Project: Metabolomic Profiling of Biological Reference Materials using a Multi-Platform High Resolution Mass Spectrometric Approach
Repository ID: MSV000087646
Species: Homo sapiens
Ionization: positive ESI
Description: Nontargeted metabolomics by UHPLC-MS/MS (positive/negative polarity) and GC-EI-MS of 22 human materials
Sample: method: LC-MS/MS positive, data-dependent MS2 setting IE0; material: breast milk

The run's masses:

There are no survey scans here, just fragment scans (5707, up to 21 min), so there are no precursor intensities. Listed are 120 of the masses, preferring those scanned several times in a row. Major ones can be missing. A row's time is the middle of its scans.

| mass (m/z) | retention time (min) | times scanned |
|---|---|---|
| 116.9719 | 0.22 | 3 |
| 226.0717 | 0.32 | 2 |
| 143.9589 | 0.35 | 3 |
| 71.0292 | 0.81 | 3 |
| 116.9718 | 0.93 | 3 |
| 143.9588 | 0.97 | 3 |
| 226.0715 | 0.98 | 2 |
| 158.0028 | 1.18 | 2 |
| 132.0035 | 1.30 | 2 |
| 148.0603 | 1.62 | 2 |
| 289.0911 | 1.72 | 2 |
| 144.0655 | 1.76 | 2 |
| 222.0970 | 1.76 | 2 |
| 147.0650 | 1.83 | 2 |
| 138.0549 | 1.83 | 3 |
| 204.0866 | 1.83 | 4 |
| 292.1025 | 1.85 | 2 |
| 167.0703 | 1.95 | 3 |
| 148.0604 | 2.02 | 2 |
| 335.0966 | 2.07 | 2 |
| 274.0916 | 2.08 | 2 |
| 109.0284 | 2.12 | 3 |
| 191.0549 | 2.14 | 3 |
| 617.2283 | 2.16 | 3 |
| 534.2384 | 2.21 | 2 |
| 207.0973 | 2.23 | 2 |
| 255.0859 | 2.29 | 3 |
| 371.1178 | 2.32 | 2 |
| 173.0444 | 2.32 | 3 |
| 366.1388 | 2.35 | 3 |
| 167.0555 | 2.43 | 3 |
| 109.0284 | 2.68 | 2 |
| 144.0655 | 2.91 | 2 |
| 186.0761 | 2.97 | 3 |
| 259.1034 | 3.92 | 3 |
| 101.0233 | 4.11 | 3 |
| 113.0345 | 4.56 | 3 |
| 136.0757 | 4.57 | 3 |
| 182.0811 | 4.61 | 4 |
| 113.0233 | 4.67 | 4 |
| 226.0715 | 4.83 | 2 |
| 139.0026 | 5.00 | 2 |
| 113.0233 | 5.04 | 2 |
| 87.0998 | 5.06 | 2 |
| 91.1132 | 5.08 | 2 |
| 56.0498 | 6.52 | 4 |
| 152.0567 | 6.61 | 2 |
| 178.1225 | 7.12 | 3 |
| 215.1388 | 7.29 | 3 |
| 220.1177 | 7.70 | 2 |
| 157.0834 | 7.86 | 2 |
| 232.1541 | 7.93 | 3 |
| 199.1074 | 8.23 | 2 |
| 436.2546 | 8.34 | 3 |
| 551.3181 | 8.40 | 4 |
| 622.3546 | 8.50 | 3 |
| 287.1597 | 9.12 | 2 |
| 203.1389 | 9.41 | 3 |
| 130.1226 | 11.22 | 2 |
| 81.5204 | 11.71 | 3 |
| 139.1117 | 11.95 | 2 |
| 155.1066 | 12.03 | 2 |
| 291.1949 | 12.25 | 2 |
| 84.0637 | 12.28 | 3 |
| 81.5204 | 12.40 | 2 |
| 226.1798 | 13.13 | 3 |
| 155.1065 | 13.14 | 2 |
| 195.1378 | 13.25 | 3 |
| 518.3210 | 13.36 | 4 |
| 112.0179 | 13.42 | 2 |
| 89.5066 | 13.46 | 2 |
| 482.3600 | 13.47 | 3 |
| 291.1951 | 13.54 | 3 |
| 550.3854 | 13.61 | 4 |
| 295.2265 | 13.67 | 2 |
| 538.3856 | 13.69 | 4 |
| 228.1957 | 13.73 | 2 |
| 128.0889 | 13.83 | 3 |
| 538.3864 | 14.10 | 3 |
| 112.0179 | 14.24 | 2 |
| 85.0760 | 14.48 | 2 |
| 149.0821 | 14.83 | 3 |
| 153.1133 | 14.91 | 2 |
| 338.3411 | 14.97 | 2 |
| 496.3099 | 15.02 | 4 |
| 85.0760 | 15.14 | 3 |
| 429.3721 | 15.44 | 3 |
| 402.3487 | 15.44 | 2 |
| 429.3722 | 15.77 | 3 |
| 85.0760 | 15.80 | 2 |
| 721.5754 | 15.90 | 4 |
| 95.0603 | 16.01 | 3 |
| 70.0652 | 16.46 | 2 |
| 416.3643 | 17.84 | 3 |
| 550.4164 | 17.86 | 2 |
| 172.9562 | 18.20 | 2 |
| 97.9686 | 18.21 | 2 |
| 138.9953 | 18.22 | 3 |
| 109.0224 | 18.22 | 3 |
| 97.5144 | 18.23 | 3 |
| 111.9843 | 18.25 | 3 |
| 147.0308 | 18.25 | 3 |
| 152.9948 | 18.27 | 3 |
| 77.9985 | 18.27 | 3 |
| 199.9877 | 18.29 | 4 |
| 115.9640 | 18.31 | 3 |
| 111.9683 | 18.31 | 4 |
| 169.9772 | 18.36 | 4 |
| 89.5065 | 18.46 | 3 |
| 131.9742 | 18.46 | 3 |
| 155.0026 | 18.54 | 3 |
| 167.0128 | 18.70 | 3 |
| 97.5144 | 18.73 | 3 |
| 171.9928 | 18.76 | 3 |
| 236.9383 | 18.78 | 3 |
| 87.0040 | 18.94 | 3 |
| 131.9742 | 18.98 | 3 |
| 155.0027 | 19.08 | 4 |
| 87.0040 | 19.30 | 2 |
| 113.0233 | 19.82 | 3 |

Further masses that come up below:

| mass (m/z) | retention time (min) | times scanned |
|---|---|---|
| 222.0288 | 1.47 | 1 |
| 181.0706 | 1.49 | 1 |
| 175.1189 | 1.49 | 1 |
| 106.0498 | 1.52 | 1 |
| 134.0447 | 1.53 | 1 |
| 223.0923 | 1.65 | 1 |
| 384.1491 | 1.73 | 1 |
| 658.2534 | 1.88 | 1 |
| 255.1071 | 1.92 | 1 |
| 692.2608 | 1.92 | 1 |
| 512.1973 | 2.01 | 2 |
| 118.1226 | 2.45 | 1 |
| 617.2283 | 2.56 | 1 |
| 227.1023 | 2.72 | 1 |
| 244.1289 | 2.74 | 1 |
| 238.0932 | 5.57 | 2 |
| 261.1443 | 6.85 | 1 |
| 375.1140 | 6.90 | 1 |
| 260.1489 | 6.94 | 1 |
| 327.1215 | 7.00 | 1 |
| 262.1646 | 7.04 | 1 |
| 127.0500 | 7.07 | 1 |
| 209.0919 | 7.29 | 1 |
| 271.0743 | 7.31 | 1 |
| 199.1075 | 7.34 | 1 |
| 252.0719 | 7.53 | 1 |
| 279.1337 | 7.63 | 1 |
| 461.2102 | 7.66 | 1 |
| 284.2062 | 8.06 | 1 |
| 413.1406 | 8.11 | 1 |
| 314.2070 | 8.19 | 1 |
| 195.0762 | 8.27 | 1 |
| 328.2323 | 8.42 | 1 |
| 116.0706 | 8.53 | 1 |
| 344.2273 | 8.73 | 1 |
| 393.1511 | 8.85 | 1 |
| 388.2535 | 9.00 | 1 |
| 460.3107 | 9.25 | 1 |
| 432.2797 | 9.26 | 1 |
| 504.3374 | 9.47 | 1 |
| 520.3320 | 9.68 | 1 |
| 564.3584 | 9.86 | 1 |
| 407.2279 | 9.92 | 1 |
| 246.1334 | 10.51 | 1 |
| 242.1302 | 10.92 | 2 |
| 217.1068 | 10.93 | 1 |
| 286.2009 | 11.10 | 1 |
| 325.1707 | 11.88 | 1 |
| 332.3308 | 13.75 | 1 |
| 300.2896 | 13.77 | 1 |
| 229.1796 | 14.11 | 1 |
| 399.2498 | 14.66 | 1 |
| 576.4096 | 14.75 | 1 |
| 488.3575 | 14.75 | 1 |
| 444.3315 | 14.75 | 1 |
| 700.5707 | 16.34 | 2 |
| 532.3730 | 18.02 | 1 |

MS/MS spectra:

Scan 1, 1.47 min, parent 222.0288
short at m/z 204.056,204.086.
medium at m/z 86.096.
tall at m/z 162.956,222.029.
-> Phosphocholine, C[N+](C)(C)CCOP(=O)([O-])O; C5H14NO4P, [M+K]+. No standard was run.
Assigned peaks:
86.096: C5H12N+
162.956: C2H5KO4P+ loss of C3H9N
222.029: precursor
Ranked candidates for C5H14NO4P [M+K]+:
Phosphocholine, C[N+](C)(C)CCOP(=O)([O-])O (0.91)
other (0.09)

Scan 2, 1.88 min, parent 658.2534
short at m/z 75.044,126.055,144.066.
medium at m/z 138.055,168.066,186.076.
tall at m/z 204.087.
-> [M+H-H2O]+ of C26H45NO19: Glycan Le-Y Tetra, CC(=O)NC1C(O)OC(CO)C(OC2OC(CO)C(O)C(O)C2OC2OC(C)C(O)C(O)C2O)C1OC1OC(C)C(O)C(O)C1O, or an isomer much like it. Class: Organooxygen compounds.
Assigned peaks:
75.044: C3H7O2+
126.055: C6H8NO2+
138.055: C7H8NO2+
168.066: C8H10NO3+
186.076: C8H12NO4+
204.087: C8H14NO5+

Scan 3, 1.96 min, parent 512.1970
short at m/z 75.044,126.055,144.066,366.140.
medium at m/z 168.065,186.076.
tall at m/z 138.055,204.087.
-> Tentatively globo-H, CC(=O)NC1C(O)OC(CO)C(O)C1OC1OC(CO)C(O)C(O)C1OC1OC(C)C(O)C(O)C1O or a related isomer (C20H35NO15, [M+H-H2O]+). Class: Organooxygen compounds.
Assigned peaks:
75.044: C3H7O2+
126.055: C6H8NO2+
138.055: C7H8NO2+
144.066: C6H10NO3+
168.065: C8H10NO3+
186.076: C8H12NO4+
204.087: C8H14NO5+
366.140: C14H24NO10+
Ranked candidates for C20H35NO15 [M+H-H2O]+:
globo-H, CC(=O)NC1C(O)OC(CO)C(O)C1OC1OC(CO)C(O)C(O)C1OC1OC(C)C(O)C(O)C1O (0.31)
Glycan Le-X Trisaccharide, CC(=O)NC1C(O)OC(CO)C(OC2OC(CO)C(O)C(O)C2O)C1OC1OC(C)C(O)C(O)C1O (0.08)
Glycan Le-A Trisaccharide, CC(=O)NC1C(O)OC(CO)C(OC2OC(C)C(O)C(O)C2O)C1OC1OC(CO)C(O)C(O)C1O (0.06)
other (0.55)

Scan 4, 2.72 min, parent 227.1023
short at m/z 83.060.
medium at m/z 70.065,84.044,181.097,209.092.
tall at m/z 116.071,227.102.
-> [M+H]+, C10H14N2O4, O=C1CCC(C(=O)N2CCCC2C(=O)O)N1, PyroGlu-Pro [level 2].
Assigned peaks:
70.065: C4H8N+ pyrrolinium (proline/pyrrolidine immonium)
84.044: C4H6NO+ (piece *C1CCC(=O)N1)
116.071: C5H10NO2+
181.097: C9H13N2O2+ loss of CH2O2
209.092: C10H13N2O3+ loss of H2O
227.102: precursor

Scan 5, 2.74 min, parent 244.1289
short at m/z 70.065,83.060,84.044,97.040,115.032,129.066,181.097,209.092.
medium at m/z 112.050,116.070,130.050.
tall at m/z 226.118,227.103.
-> Tentatively glutaminylproline, NC(=O)CCC(N)C(=O)N1CCCC1C(=O)O or a related isomer (C10H17N3O4, [M+H]+).
Assigned peaks:
70.065: C4H8N+
83.060: C4H7N2+
84.044: C4H6NO+
97.040: C4H5N2O+
112.050: C4H6N3O+
116.070: C5H10NO2+
129.066: C5H9N2O2+
130.050: C5H8NO3+
181.097: C9H13N2O2+ loss of CH5NO2
209.092: C10H13N2O3+ loss of H2O + NH3
226.118: C10H16N3O3+ loss of H2O
227.103: C10H15N2O4+ loss of NH3

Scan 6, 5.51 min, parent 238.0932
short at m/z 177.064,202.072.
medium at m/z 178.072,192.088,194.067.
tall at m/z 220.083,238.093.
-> [M+H]+, C9H11N5O3, CC(O)C(O)c1cnc2[nH]c(N)nc(=O)c2n1, Biopterin [level 2] Isomers are not excluded.
Assigned peaks:
178.072: C7H8N5O+ loss of C2H4O2
192.088: C8H10N5O+ loss of CH2O2
194.067: C7H8N5O2+ loss of C2H4O
202.072: C9H8N5O+ loss of 2 H2O
220.083: C9H10N5O2+ loss of H2O
238.093: precursor

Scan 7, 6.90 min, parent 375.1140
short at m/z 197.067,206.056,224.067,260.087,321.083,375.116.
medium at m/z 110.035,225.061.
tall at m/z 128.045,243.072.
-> [M+H]+ of C13H18N4O9, probably Nc1c(C(=O)NC(CC(=O)O)C(=O)O)ncn1C1OC(CO)C(O)C1O. Class: Purine nucleosides.
Assigned peaks:
110.035: C4H4N3O+
128.045: C4H6N3O2+
197.067: C7H9N4O3+
206.056: C9H8N3O3+
243.072: C8H11N4O5+ (piece *n1cnc(C(=O)NC(CC(=O)O)C(=O)O)c1N)
260.087: C9H14N3O6+
375.116: precursor
Ranked candidates for C13H18N4O9 [M+H]+:
Nc1c(C(=O)NC(CC(=O)O)C(=O)O)ncn1C1OC(CO)C(O)C1O (0.74)
other (0.26)

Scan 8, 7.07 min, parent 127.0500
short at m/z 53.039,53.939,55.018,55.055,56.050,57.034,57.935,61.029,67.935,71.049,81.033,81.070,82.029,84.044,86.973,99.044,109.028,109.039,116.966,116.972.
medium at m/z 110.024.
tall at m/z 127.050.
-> [M+H]+ of C5H6N2O2, probably Thymine, Cc1cnc(O)nc1O. Class: Diazines.
Assigned peaks:
53.039: C4H5+ loss of CH2N2O2
55.018: C3H3O+ loss of C2H4N2O
55.055: C4H7+ loss of CN2O2
56.050: C3H6N+ loss of C2HNO2
57.034: C3H5O+ loss of C2H2N2O
61.029: C2H5O2+ loss of C3H2N2
71.049: C4H7O+ loss of CN2O
82.029: C4H4NO+ loss of CH3NO
84.044: C4H6NO+ loss of HNCO
109.039: C5H5N2O+ loss of H2O
110.024: C5H4NO2+ loss of NH3
127.050: precursor
Ranked candidates for C5H6N2O2 [M+H]+:
Thymine, Cc1cnc(O)nc1O (0.87)
other (0.13)

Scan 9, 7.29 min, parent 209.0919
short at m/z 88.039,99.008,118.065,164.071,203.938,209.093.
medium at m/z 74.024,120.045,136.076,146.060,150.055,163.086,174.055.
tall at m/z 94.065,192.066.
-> [M+H]+, C10H12N2O3, Nc1ccccc1C(=O)CC(N)C(=O)O, Kynurenine [level 2].
Assigned peaks:
74.024: C2H4NO2+
88.039: C3H6NO2+
94.065: C6H8N+ (piece *c1ccccc1N)
99.008: C4H3O3+
118.065: C8H8N+ loss of C2H5NO3
120.045: C7H6NO+ (piece *C(=O)c1ccccc1N)
136.076: C8H10NO+ (piece *CC(=O)c1ccccc1N)
146.060: C9H8NO+ loss of CH5NO2
150.055: C8H8NO2+ loss of C2H5NO
163.086: C9H11N2O+ loss of CH2O2
164.071: C9H10NO2+ loss of CH3NO
174.055: C10H8NO2+ loss of H2O + NH3
192.066: C10H10NO3+ loss of NH3
209.093: precursor

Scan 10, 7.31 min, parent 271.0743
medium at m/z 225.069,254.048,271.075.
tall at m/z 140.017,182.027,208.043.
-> Tentatively 3-(Cystein-S-yl)paracetamol, CC(=O)Nc1ccc(O)c(SCC(N)C(=O)O)c1 (C11H14N2O4S, [M+H]+). Class: Carboxylic acids and derivatives.
Assigned peaks:
140.017: C6H6NOS+
182.027: C8H8NO2S+ loss of C3H7NO2
208.043: C10H10NO2S+ loss of CH5NO2
225.069: C10H13N2O2S+ loss of CH2O2
254.048: C11H12NO4S+ loss of NH3
271.075: precursor
Ranked candidates for C11H14N2O4S [M+H]+:
3-(Cystein-S-yl)paracetamol, CC(=O)Nc1ccc(O)c(SCC(N)C(=O)O)c1 (0.64)
other (0.36)

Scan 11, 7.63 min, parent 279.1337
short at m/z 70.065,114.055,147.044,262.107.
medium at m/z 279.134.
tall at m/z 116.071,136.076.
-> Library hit: tyrosyl-proline; C14H18N2O4; [M+H]+; NC(Cc1ccc(O)cc1)C(=O)N1CCCC1C(=O)O. Regioisomers cannot be ruled out by MS2.
Assigned peaks:
70.065: C4H8N+ pyrrolinium (proline/pyrrolidine immonium)
114.055: C5H8NO2+ (piece *N1CCCC1C(=O)O)
116.071: C5H10NO2+ (piece *N1CCCC1C(=O)O)
136.076: C8H10NO+ tyrosine immonium
147.044: C9H7O2+
262.107: C14H16NO4+ loss of NH3
279.134: precursor

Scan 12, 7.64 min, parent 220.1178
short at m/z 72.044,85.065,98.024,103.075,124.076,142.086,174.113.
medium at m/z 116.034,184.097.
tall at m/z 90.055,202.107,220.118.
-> pantothenic acid, C9H17NO5, [M+H]+, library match (level 2). SMILES CC(C)(CO)C(O)C(=O)NCCC(=O)O. Compound class: Organic oxygen compounds / Organooxygen compounds.
Assigned peaks:
72.044: C3H6NO+
85.065: C5H9O+
90.055: C3H8NO2+
98.024: C4H4NO2+
103.075: C5H11O2+ (piece *C(O)C(C)(C)CO)
116.034: C4H6NO3+ (piece *C(=O)NCCC(=O)O)
124.076: C7H10NO+
142.086: C7H12NO2+ loss of C2H6O3
174.113: C8H16NO3+ loss of CH2O2
184.097: C9H14NO3+ loss of 2 H2O
202.107: C9H16NO4+ loss of H2O
220.118: precursor

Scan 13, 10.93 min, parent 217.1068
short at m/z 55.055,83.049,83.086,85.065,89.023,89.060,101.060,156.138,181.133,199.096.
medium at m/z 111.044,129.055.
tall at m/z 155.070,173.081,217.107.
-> Tentatively Lactone G (AA-DEG), O=C1CCCCC(=O)OCCOCCO1 or a related isomer (C10H16O5, [M+H]+).
Assigned peaks:
83.049: C5H7O+
83.086: C6H11+
89.060: C4H9O2+
101.060: C5H9O2+
111.044: C6H7O2+
129.055: C6H9O3+ loss of C4H8O2
155.070: C8H11O3+ loss of C2H6O2
173.081: C8H13O4+ loss of C2H4O
199.096: C10H15O4+ loss of H2O
217.107: precursor
Ranked candidates for C10H16O5 [M+H]+:
Lactone G (AA-DEG), O=C1CCCCC(=O)OCCOCCO1 (0.35)
other (0.65)

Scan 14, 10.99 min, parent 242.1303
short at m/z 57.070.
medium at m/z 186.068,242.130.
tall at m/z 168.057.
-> threo-Dihydrobupropion, CC(NC(C)(C)C)C(O)c1cccc(Cl)c1; C13H20ClNO, [M+H]+. No standard was run. Class: Benzene and substituted derivatives.
Assigned peaks:
168.057: C9H11ClN+ loss of C4H10O
186.068: C9H13ClNO+ (piece *NC(C)C(O)c1cccc(Cl)c1)
242.130: precursor
Ranked candidates for C13H20ClNO [M+H]+:
threo-Dihydrobupropion, CC(NC(C)(C)C)C(O)c1cccc(Cl)c1 (0.97)
other (0.03)

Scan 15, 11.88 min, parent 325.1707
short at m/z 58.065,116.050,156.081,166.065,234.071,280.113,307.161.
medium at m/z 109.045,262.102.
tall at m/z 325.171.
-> Putatively Citalopram (C20H21FN2O, [M+H]+): CN(C)CCCC1(c2ccc(F)cc2)OCc2cc(C#N)ccc21.
Assigned peaks:
58.065: C3H8N+ dimethyliminium
109.045: C7H6F+ fluorobenzyl
116.050: C8H6N+
156.081: C11H10N+
166.065: C12H8N+
262.102: C18H13FN+
280.113: C18H15FNO+ loss of C2H7N
307.161: C20H20FN2+ loss of H2O
325.171: precursor

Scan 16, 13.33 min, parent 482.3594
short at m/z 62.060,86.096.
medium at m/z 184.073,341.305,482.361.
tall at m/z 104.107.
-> [M+H]+ of C24H52NO6P. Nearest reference: LPC O-16:0; the fit is partial. The spectrum gives chain length, not branching or attachment site. Compound class: ether lysophosphatidylcholine.
Assigned peaks:
86.096: C5H12N+
104.107: C5H14NO+
184.073: C5H15NO4P+
482.361: precursor

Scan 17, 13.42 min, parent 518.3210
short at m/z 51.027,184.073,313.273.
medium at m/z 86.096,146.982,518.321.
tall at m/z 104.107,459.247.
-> LPC 16:0, C24H50NO7P, [M+Na]+ (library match). The spectrum gives chain length, not branching or attachment site.
Assigned peaks:
86.096: C5H12N+
104.107: C5H14NO+
146.982: C2H5NaO4P+
313.273: C19H37O3+
459.247: C21H41NaO7P+ loss of C3H9N
518.321: precursor

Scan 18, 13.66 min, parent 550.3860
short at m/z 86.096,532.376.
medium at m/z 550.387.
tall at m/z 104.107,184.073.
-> lysophosphatidylcholine; LPC 20:1; C28H56NO7P; [M+H]+.
Assigned peaks:
86.096: C5H12N+
104.107: C5H14NO+
184.073: C5H15NO4P+
532.376: C28H55NO6P+ loss of H2O
550.387: precursor

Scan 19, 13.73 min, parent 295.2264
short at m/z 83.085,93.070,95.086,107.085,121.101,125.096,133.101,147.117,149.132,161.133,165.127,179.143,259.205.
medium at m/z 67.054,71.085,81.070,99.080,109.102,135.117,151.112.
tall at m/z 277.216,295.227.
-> Tentative: FA 18:3;O (C18H30O3, [M+H]+). Class: fatty acid.
Assigned peaks:
81.070: C6H9+
83.085: C6H11+
93.070: C7H9+
95.086: C7H11+
99.080: C6H11O+
107.085: C8H11+
109.102: C8H13+
121.101: C9H13+
133.101: C10H13+
135.117: C10H15+
147.117: C11H15+
149.132: C11H17+
151.112: C10H15O+
161.133: C12H17+
165.127: C11H17O+
179.143: C12H19O+
259.205: C18H27O+ loss of 2 H2O
277.216: C18H29O2+ loss of H2O
295.227: precursor

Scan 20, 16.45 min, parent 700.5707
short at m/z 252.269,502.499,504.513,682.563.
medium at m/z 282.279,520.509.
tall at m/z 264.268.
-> Lipid: HexCer 18:1;O2/16:0 (C40H77NO8, [M+H]+).
Assigned peaks:
252.269: C17H34N+
264.268: C18H34N+
282.279: C18H36NO+
502.499: C34H64NO+
520.509: C34H66NO2+
682.563: C40H76NO7+ loss of H2O

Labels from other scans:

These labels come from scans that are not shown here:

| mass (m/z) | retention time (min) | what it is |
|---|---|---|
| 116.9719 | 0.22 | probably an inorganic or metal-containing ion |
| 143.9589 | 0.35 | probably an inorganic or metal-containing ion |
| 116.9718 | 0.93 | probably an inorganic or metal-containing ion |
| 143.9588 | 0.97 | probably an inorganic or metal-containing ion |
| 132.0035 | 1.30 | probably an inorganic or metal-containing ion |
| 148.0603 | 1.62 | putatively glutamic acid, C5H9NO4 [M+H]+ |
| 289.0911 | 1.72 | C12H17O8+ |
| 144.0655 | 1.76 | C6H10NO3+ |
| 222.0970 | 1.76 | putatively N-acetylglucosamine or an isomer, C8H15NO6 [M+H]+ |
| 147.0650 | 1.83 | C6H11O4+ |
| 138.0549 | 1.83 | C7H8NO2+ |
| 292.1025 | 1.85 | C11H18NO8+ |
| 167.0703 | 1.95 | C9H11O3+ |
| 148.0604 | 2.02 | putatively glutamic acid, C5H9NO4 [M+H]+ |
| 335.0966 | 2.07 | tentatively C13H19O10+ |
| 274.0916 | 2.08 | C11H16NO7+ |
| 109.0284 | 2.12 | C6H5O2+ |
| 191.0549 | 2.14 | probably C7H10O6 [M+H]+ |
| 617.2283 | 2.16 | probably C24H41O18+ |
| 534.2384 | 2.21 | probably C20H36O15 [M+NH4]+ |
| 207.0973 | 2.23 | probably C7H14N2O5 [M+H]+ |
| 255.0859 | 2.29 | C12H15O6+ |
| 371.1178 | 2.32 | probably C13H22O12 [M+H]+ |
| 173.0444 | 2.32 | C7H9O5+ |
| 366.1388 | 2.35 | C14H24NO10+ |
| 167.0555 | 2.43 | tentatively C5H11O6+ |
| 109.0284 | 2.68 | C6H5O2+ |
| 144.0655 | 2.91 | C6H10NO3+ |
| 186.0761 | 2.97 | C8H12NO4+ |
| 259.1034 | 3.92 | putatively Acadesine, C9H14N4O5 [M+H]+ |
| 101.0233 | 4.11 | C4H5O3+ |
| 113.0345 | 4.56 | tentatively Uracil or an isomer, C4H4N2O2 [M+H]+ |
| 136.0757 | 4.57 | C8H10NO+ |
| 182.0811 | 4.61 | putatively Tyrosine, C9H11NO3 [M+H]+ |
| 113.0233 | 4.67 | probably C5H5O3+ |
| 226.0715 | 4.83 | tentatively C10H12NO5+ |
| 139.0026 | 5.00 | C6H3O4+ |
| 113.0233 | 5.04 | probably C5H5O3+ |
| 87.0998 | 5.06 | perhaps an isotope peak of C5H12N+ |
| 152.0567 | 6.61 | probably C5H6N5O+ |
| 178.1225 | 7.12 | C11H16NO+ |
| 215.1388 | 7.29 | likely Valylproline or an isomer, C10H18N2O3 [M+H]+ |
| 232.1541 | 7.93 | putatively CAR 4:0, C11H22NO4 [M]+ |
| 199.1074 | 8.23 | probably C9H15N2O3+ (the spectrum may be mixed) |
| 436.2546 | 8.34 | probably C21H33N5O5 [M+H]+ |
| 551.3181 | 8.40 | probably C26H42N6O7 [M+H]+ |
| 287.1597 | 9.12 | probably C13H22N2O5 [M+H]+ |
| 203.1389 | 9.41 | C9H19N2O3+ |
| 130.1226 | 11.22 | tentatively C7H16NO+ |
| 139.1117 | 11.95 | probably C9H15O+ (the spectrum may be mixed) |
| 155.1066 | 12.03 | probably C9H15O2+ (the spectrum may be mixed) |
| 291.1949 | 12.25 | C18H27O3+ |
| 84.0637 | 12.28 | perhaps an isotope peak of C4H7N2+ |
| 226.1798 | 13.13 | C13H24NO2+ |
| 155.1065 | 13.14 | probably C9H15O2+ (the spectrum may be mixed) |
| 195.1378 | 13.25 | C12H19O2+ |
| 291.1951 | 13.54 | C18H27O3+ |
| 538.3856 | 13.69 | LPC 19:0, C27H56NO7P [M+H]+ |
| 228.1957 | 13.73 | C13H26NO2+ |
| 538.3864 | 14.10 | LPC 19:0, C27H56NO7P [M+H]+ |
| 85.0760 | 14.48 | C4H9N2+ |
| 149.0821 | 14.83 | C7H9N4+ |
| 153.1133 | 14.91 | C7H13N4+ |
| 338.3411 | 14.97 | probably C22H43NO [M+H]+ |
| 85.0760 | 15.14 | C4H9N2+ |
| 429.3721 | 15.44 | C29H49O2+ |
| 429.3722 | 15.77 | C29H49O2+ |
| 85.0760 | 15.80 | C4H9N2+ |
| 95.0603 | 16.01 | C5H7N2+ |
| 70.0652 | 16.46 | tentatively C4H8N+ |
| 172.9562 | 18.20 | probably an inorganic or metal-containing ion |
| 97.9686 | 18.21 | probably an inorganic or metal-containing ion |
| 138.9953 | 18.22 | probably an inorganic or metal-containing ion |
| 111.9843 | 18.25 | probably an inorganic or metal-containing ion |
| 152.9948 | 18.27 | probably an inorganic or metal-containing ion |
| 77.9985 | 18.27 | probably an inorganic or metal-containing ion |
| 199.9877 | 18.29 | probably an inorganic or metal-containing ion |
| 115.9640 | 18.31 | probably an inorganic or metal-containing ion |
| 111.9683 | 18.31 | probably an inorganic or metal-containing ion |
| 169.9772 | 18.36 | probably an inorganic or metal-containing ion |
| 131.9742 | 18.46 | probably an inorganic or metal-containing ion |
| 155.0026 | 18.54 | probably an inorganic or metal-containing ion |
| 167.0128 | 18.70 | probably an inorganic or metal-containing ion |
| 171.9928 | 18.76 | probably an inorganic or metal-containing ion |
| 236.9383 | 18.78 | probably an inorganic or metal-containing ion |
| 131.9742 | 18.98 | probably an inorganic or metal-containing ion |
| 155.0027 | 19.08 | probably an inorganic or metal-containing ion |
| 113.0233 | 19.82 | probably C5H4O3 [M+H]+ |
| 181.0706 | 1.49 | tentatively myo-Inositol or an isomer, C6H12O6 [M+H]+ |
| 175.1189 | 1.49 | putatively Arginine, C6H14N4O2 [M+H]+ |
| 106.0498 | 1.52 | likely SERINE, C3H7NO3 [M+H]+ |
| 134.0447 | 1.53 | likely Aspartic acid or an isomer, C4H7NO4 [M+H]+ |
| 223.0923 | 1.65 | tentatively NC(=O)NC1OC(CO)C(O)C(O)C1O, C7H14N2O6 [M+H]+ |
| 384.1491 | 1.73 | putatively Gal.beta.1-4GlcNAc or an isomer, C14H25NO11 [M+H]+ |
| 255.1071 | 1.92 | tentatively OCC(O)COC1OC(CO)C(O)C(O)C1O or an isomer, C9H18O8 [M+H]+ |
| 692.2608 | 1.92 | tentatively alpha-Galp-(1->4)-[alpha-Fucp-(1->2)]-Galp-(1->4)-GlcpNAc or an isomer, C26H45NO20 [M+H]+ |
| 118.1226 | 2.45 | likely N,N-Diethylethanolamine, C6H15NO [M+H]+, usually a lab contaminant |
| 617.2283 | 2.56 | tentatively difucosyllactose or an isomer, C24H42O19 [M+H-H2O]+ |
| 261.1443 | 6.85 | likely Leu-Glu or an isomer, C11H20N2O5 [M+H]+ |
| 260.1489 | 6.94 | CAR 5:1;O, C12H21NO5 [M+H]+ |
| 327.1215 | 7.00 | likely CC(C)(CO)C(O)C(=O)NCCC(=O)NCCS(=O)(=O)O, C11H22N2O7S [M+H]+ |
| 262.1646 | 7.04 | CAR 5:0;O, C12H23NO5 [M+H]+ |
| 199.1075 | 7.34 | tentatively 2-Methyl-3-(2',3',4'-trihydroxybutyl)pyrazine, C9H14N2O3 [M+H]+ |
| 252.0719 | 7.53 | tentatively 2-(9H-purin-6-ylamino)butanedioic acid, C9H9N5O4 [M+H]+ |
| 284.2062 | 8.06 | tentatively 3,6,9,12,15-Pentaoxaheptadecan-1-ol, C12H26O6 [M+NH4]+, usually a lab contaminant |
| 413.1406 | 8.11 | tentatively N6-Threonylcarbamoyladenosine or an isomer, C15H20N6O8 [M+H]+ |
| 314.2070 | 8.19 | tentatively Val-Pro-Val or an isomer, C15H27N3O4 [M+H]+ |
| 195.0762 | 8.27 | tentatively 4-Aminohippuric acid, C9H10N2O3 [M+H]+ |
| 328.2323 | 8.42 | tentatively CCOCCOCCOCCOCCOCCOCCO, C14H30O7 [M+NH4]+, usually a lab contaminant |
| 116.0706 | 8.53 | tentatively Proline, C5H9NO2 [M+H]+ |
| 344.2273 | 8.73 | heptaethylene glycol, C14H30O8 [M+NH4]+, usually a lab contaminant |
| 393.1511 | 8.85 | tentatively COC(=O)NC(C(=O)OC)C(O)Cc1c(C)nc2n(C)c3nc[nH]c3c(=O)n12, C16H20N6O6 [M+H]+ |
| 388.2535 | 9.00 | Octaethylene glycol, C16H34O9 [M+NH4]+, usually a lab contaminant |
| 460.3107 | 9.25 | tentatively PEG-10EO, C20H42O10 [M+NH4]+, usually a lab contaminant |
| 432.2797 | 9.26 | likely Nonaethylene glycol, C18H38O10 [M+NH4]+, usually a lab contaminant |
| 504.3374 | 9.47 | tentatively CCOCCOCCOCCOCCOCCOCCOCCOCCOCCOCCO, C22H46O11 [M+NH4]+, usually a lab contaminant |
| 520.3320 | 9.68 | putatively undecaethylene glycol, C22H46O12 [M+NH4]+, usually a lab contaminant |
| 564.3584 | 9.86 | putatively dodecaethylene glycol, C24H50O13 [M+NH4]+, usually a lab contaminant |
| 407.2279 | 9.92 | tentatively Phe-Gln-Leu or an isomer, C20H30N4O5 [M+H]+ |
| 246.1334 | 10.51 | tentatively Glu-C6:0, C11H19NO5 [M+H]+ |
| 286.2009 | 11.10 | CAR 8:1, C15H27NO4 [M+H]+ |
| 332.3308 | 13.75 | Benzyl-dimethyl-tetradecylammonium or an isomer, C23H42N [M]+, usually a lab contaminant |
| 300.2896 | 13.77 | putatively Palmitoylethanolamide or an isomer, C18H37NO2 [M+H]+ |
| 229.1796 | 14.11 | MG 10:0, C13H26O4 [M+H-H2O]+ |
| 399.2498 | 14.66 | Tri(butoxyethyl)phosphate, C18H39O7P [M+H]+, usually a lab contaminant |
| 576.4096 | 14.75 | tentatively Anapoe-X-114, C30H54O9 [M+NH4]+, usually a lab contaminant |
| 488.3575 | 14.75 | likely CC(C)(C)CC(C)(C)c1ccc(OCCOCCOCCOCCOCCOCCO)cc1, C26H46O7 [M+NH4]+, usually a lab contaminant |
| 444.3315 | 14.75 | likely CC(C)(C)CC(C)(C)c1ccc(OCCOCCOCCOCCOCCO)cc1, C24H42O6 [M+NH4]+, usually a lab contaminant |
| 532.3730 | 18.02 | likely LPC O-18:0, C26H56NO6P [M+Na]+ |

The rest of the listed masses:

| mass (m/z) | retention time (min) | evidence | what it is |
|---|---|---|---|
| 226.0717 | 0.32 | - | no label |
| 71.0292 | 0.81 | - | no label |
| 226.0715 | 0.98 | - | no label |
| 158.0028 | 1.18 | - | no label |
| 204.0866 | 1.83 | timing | probably [M+H-H2O]+ of the molecule that gives 222.0970 (putatively N-acetylglucosamine or an isomer) |
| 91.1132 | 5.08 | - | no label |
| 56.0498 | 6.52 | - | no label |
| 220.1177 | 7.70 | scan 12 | putatively pantothenic acid, C9H17NO5 [M+H]+ |
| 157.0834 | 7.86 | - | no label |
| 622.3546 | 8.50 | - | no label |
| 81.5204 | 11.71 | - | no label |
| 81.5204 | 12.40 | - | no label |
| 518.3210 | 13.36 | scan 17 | putatively LPC 16:0, C24H50NO7P [M+Na]+ |
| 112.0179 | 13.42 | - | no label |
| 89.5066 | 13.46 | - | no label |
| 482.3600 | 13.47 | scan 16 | tentatively LPC O-16:0 or an isomer, C24H52NO6P [M+H]+ |
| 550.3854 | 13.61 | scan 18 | LPC 20:1, C28H56NO7P [M+H]+ |
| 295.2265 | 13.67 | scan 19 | tentatively FA 18:3;O or an isomer, C18H30O3 [M+H]+ |
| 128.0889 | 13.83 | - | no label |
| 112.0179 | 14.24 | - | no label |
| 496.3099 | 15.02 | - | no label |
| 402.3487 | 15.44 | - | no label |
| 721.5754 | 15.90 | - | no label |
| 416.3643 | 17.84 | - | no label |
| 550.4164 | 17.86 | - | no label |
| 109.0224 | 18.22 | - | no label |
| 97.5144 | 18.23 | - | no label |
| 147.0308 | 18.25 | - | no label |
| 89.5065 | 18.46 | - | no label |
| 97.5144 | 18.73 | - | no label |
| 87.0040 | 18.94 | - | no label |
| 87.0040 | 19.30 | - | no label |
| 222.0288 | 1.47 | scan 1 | Phosphocholine, C5H14NO4P [M+K]+ |
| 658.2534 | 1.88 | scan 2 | Glycan Le-Y Tetra or an isomer, C26H45NO19 [M+H-H2O]+ |
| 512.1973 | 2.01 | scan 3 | tentatively globo-H or an isomer, C20H35NO15 [M+H-H2O]+ |
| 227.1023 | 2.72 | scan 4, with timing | putatively PyroGlu-Pro, C10H14N2O4 [M+H]+, though it may just be [M+H-NH3]+ of the molecule that gives 244.1289 (tentatively glutaminylproline or an isomer) |
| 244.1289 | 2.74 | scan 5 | tentatively glutaminylproline or an isomer, C10H17N3O4 [M+H]+ |
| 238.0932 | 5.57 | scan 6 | putatively Biopterin, C9H11N5O3 [M+H]+ |
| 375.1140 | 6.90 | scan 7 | likely Nc1c(C(=O)NC(CC(=O)O)C(=O)O)ncn1C1OC(CO)C(O)C1O, C13H18N4O9 [M+H]+ |
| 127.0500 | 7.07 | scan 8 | likely Thymine, C5H6N2O2 [M+H]+ |
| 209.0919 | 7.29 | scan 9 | putatively Kynurenine, C10H12N2O3 [M+H]+ |
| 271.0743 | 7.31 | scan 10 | tentatively 3-(Cystein-S-yl)paracetamol, C11H14N2O4S [M+H]+ |
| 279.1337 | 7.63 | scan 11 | putatively tyrosyl-proline, C14H18N2O4 [M+H]+ |
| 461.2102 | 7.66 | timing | probably [2M+Na]+ of the molecule that gives 220.1177 (putatively pantothenic acid) |
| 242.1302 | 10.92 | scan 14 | threo-Dihydrobupropion, C13H20ClNO [M+H]+ |
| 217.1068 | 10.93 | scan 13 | tentatively Lactone G (AA-DEG) or an isomer, C10H16O5 [M+H]+, usually a lab contaminant |
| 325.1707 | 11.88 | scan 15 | putatively Citalopram, C20H21FN2O [M+H]+ |
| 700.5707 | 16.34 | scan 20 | HexCer 18:1;O2/16:0, C40H77NO8 [M+H]+ |

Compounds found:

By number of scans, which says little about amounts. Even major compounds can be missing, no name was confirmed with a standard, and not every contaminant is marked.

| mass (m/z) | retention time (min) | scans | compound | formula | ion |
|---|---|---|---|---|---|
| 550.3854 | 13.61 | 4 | LPC 20:1 | C28H56NO7P | [M+H]+ |
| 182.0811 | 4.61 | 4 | putatively Tyrosine | C9H11NO3 | [M+H]+ |
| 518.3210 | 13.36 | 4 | putatively LPC 16:0 | C24H50NO7P | [M+Na]+ |
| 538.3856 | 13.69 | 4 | LPC 19:0 | C27H56NO7P | [M+H]+ |
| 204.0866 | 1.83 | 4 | putatively N-acetylglucosamine or an isomer | C8H15NO6 | probably [M+H-H2O]+ |
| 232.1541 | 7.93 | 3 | putatively CAR 4:0 | C11H22NO4 | [M]+ |
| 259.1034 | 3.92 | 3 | putatively Acadesine | C9H14N4O5 | [M+H]+ |
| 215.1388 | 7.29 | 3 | likely Valylproline or an isomer | C10H18N2O3 | [M+H]+ |
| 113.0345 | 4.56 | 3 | tentatively Uracil or an isomer | C4H4N2O2 | [M+H]+ |
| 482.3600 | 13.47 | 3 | tentatively LPC O-16:0 or an isomer | C24H52NO6P | [M+H]+ |
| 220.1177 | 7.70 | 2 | putatively pantothenic acid | C9H17NO5 | [M+H]+ |
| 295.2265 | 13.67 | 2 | tentatively FA 18:3;O or an isomer | C18H30O3 | [M+H]+ |
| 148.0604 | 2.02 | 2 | putatively glutamic acid | C5H9NO4 | [M+H]+ |
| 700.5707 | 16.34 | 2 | HexCer 18:1;O2/16:0 | C40H77NO8 | [M+H]+ |
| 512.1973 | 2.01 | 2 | tentatively globo-H or an isomer | C20H35NO15 | [M+H-H2O]+ |
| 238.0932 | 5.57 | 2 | putatively Biopterin | C9H11N5O3 | [M+H]+ |
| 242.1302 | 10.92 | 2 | threo-Dihydrobupropion | C13H20ClNO | [M+H]+ |
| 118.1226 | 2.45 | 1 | likely N,N-Diethylethanolamine, usually a lab contaminant | C6H15NO | [M+H]+ |
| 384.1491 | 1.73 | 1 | putatively Gal.beta.1-4GlcNAc or an isomer | C14H25NO11 | [M+H]+ |
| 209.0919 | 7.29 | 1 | putatively Kynurenine | C10H12N2O3 | [M+H]+ |
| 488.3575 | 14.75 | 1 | likely CC(C)(C)CC(C)(C)c1ccc(OCCOCCOCCOCCOCCOCCO)cc1, usually a lab contaminant | C26H46O7 | [M+NH4]+ |
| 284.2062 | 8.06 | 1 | tentatively 3,6,9,12,15-Pentaoxaheptadecan-1-ol, usually a lab contaminant | C12H26O6 | [M+NH4]+ |
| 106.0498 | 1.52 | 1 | likely SERINE | C3H7NO3 | [M+H]+ |
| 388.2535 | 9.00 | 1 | Octaethylene glycol, usually a lab contaminant | C16H34O9 | [M+NH4]+ |
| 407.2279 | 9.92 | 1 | tentatively Phe-Gln-Leu or an isomer | C20H30N4O5 | [M+H]+ |
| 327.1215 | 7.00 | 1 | likely CC(C)(CO)C(O)C(=O)NCCC(=O)NCCS(=O)(=O)O | C11H22N2O7S | [M+H]+ |
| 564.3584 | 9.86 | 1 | putatively dodecaethylene glycol, usually a lab contaminant | C24H50O13 | [M+NH4]+ |
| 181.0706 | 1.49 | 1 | tentatively myo-Inositol or an isomer | C6H12O6 | [M+H]+ |
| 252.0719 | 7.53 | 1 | tentatively 2-(9H-purin-6-ylamino)butanedioic acid | C9H9N5O4 | [M+H]+ |
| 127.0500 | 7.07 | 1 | likely Thymine | C5H6N2O2 | [M+H]+ |
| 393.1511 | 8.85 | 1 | tentatively COC(=O)NC(C(=O)OC)C(O)Cc1c(C)nc2n(C)c3nc[nH]c3c(=O)n12 | C16H20N6O6 | [M+H]+ |
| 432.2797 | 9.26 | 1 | likely Nonaethylene glycol, usually a lab contaminant | C18H38O10 | [M+NH4]+ |
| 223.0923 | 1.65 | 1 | tentatively NC(=O)NC1OC(CO)C(O)C(O)C1O | C7H14N2O6 | [M+H]+ |
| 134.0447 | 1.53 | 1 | likely Aspartic acid or an isomer | C4H7NO4 | [M+H]+ |
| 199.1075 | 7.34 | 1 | tentatively 2-Methyl-3-(2',3',4'-trihydroxybutyl)pyrazine | C9H14N2O3 | [M+H]+ |
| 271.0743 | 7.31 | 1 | tentatively 3-(Cystein-S-yl)paracetamol | C11H14N2O4S | [M+H]+ |
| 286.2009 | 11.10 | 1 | CAR 8:1 | C15H27NO4 | [M+H]+ |
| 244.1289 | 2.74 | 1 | tentatively glutaminylproline or an isomer | C10H17N3O4 | [M+H]+ |
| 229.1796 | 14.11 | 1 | MG 10:0 | C13H26O4 | [M+H-H2O]+ |
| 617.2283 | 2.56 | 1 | tentatively difucosyllactose or an isomer | C24H42O19 | [M+H-H2O]+ |
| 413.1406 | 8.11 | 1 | tentatively N6-Threonylcarbamoyladenosine or an isomer | C15H20N6O8 | [M+H]+ |
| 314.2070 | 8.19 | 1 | tentatively Val-Pro-Val or an isomer | C15H27N3O4 | [M+H]+ |
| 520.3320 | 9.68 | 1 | putatively undecaethylene glycol, usually a lab contaminant | C22H46O12 | [M+NH4]+ |
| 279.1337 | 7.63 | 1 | putatively tyrosyl-proline | C14H18N2O4 | [M+H]+ |
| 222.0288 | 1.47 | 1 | Phosphocholine | C5H14NO4P | [M+K]+ |
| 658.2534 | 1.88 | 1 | Glycan Le-Y Tetra or an isomer | C26H45NO19 | [M+H-H2O]+ |
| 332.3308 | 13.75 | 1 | Benzyl-dimethyl-tetradecylammonium or an isomer, usually a lab contaminant | C23H42N | [M]+ |
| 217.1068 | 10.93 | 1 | tentatively Lactone G (AA-DEG) or an isomer, usually a lab contaminant | C10H16O5 | [M+H]+ |
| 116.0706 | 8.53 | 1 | tentatively Proline | C5H9NO2 | [M+H]+ |
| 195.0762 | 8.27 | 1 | tentatively 4-Aminohippuric acid | C9H10N2O3 | [M+H]+ |
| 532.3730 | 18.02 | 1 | likely LPC O-18:0 | C26H56NO6P | [M+Na]+ |
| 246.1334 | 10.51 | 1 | tentatively Glu-C6:0 | C11H19NO5 | [M+H]+ |
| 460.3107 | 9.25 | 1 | tentatively PEG-10EO, usually a lab contaminant | C20H42O10 | [M+NH4]+ |
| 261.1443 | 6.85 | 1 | likely Leu-Glu or an isomer | C11H20N2O5 | [M+H]+ |
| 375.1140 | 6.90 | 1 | likely Nc1c(C(=O)NC(CC(=O)O)C(=O)O)ncn1C1OC(CO)C(O)C1O | C13H18N4O9 | [M+H]+ |
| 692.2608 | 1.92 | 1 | tentatively alpha-Galp-(1->4)-[alpha-Fucp-(1->2)]-Galp-(1->4)-GlcpNAc or an isomer | C26H45NO20 | [M+H]+ |
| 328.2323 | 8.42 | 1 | tentatively CCOCCOCCOCCOCCOCCOCCO, usually a lab contaminant | C14H30O7 | [M+NH4]+ |
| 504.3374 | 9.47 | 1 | tentatively CCOCCOCCOCCOCCOCCOCCOCCOCCOCCOCCO, usually a lab contaminant | C22H46O11 | [M+NH4]+ |
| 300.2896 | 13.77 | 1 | putatively Palmitoylethanolamide or an isomer | C18H37NO2 | [M+H]+ |
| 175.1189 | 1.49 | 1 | putatively Arginine | C6H14N4O2 | [M+H]+ |
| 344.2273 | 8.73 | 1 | heptaethylene glycol, usually a lab contaminant | C14H30O8 | [M+NH4]+ |
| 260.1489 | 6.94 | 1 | CAR 5:1;O | C12H21NO5 | [M+H]+ |
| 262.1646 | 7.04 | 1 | CAR 5:0;O | C12H23NO5 | [M+H]+ |
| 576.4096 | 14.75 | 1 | tentatively Anapoe-X-114, usually a lab contaminant | C30H54O9 | [M+NH4]+ |
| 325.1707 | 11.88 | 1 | putatively Citalopram | C20H21FN2O | [M+H]+ |
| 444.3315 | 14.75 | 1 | likely CC(C)(C)CC(C)(C)c1ccc(OCCOCCOCCOCCOCCO)cc1, usually a lab contaminant | C24H42O6 | [M+NH4]+ |
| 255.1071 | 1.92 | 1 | tentatively OCC(O)COC1OC(CO)C(O)C(O)C1O or an isomer | C9H18O8 | [M+H]+ |
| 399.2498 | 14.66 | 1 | Tri(butoxyethyl)phosphate, usually a lab contaminant | C18H39O7P | [M+H]+ |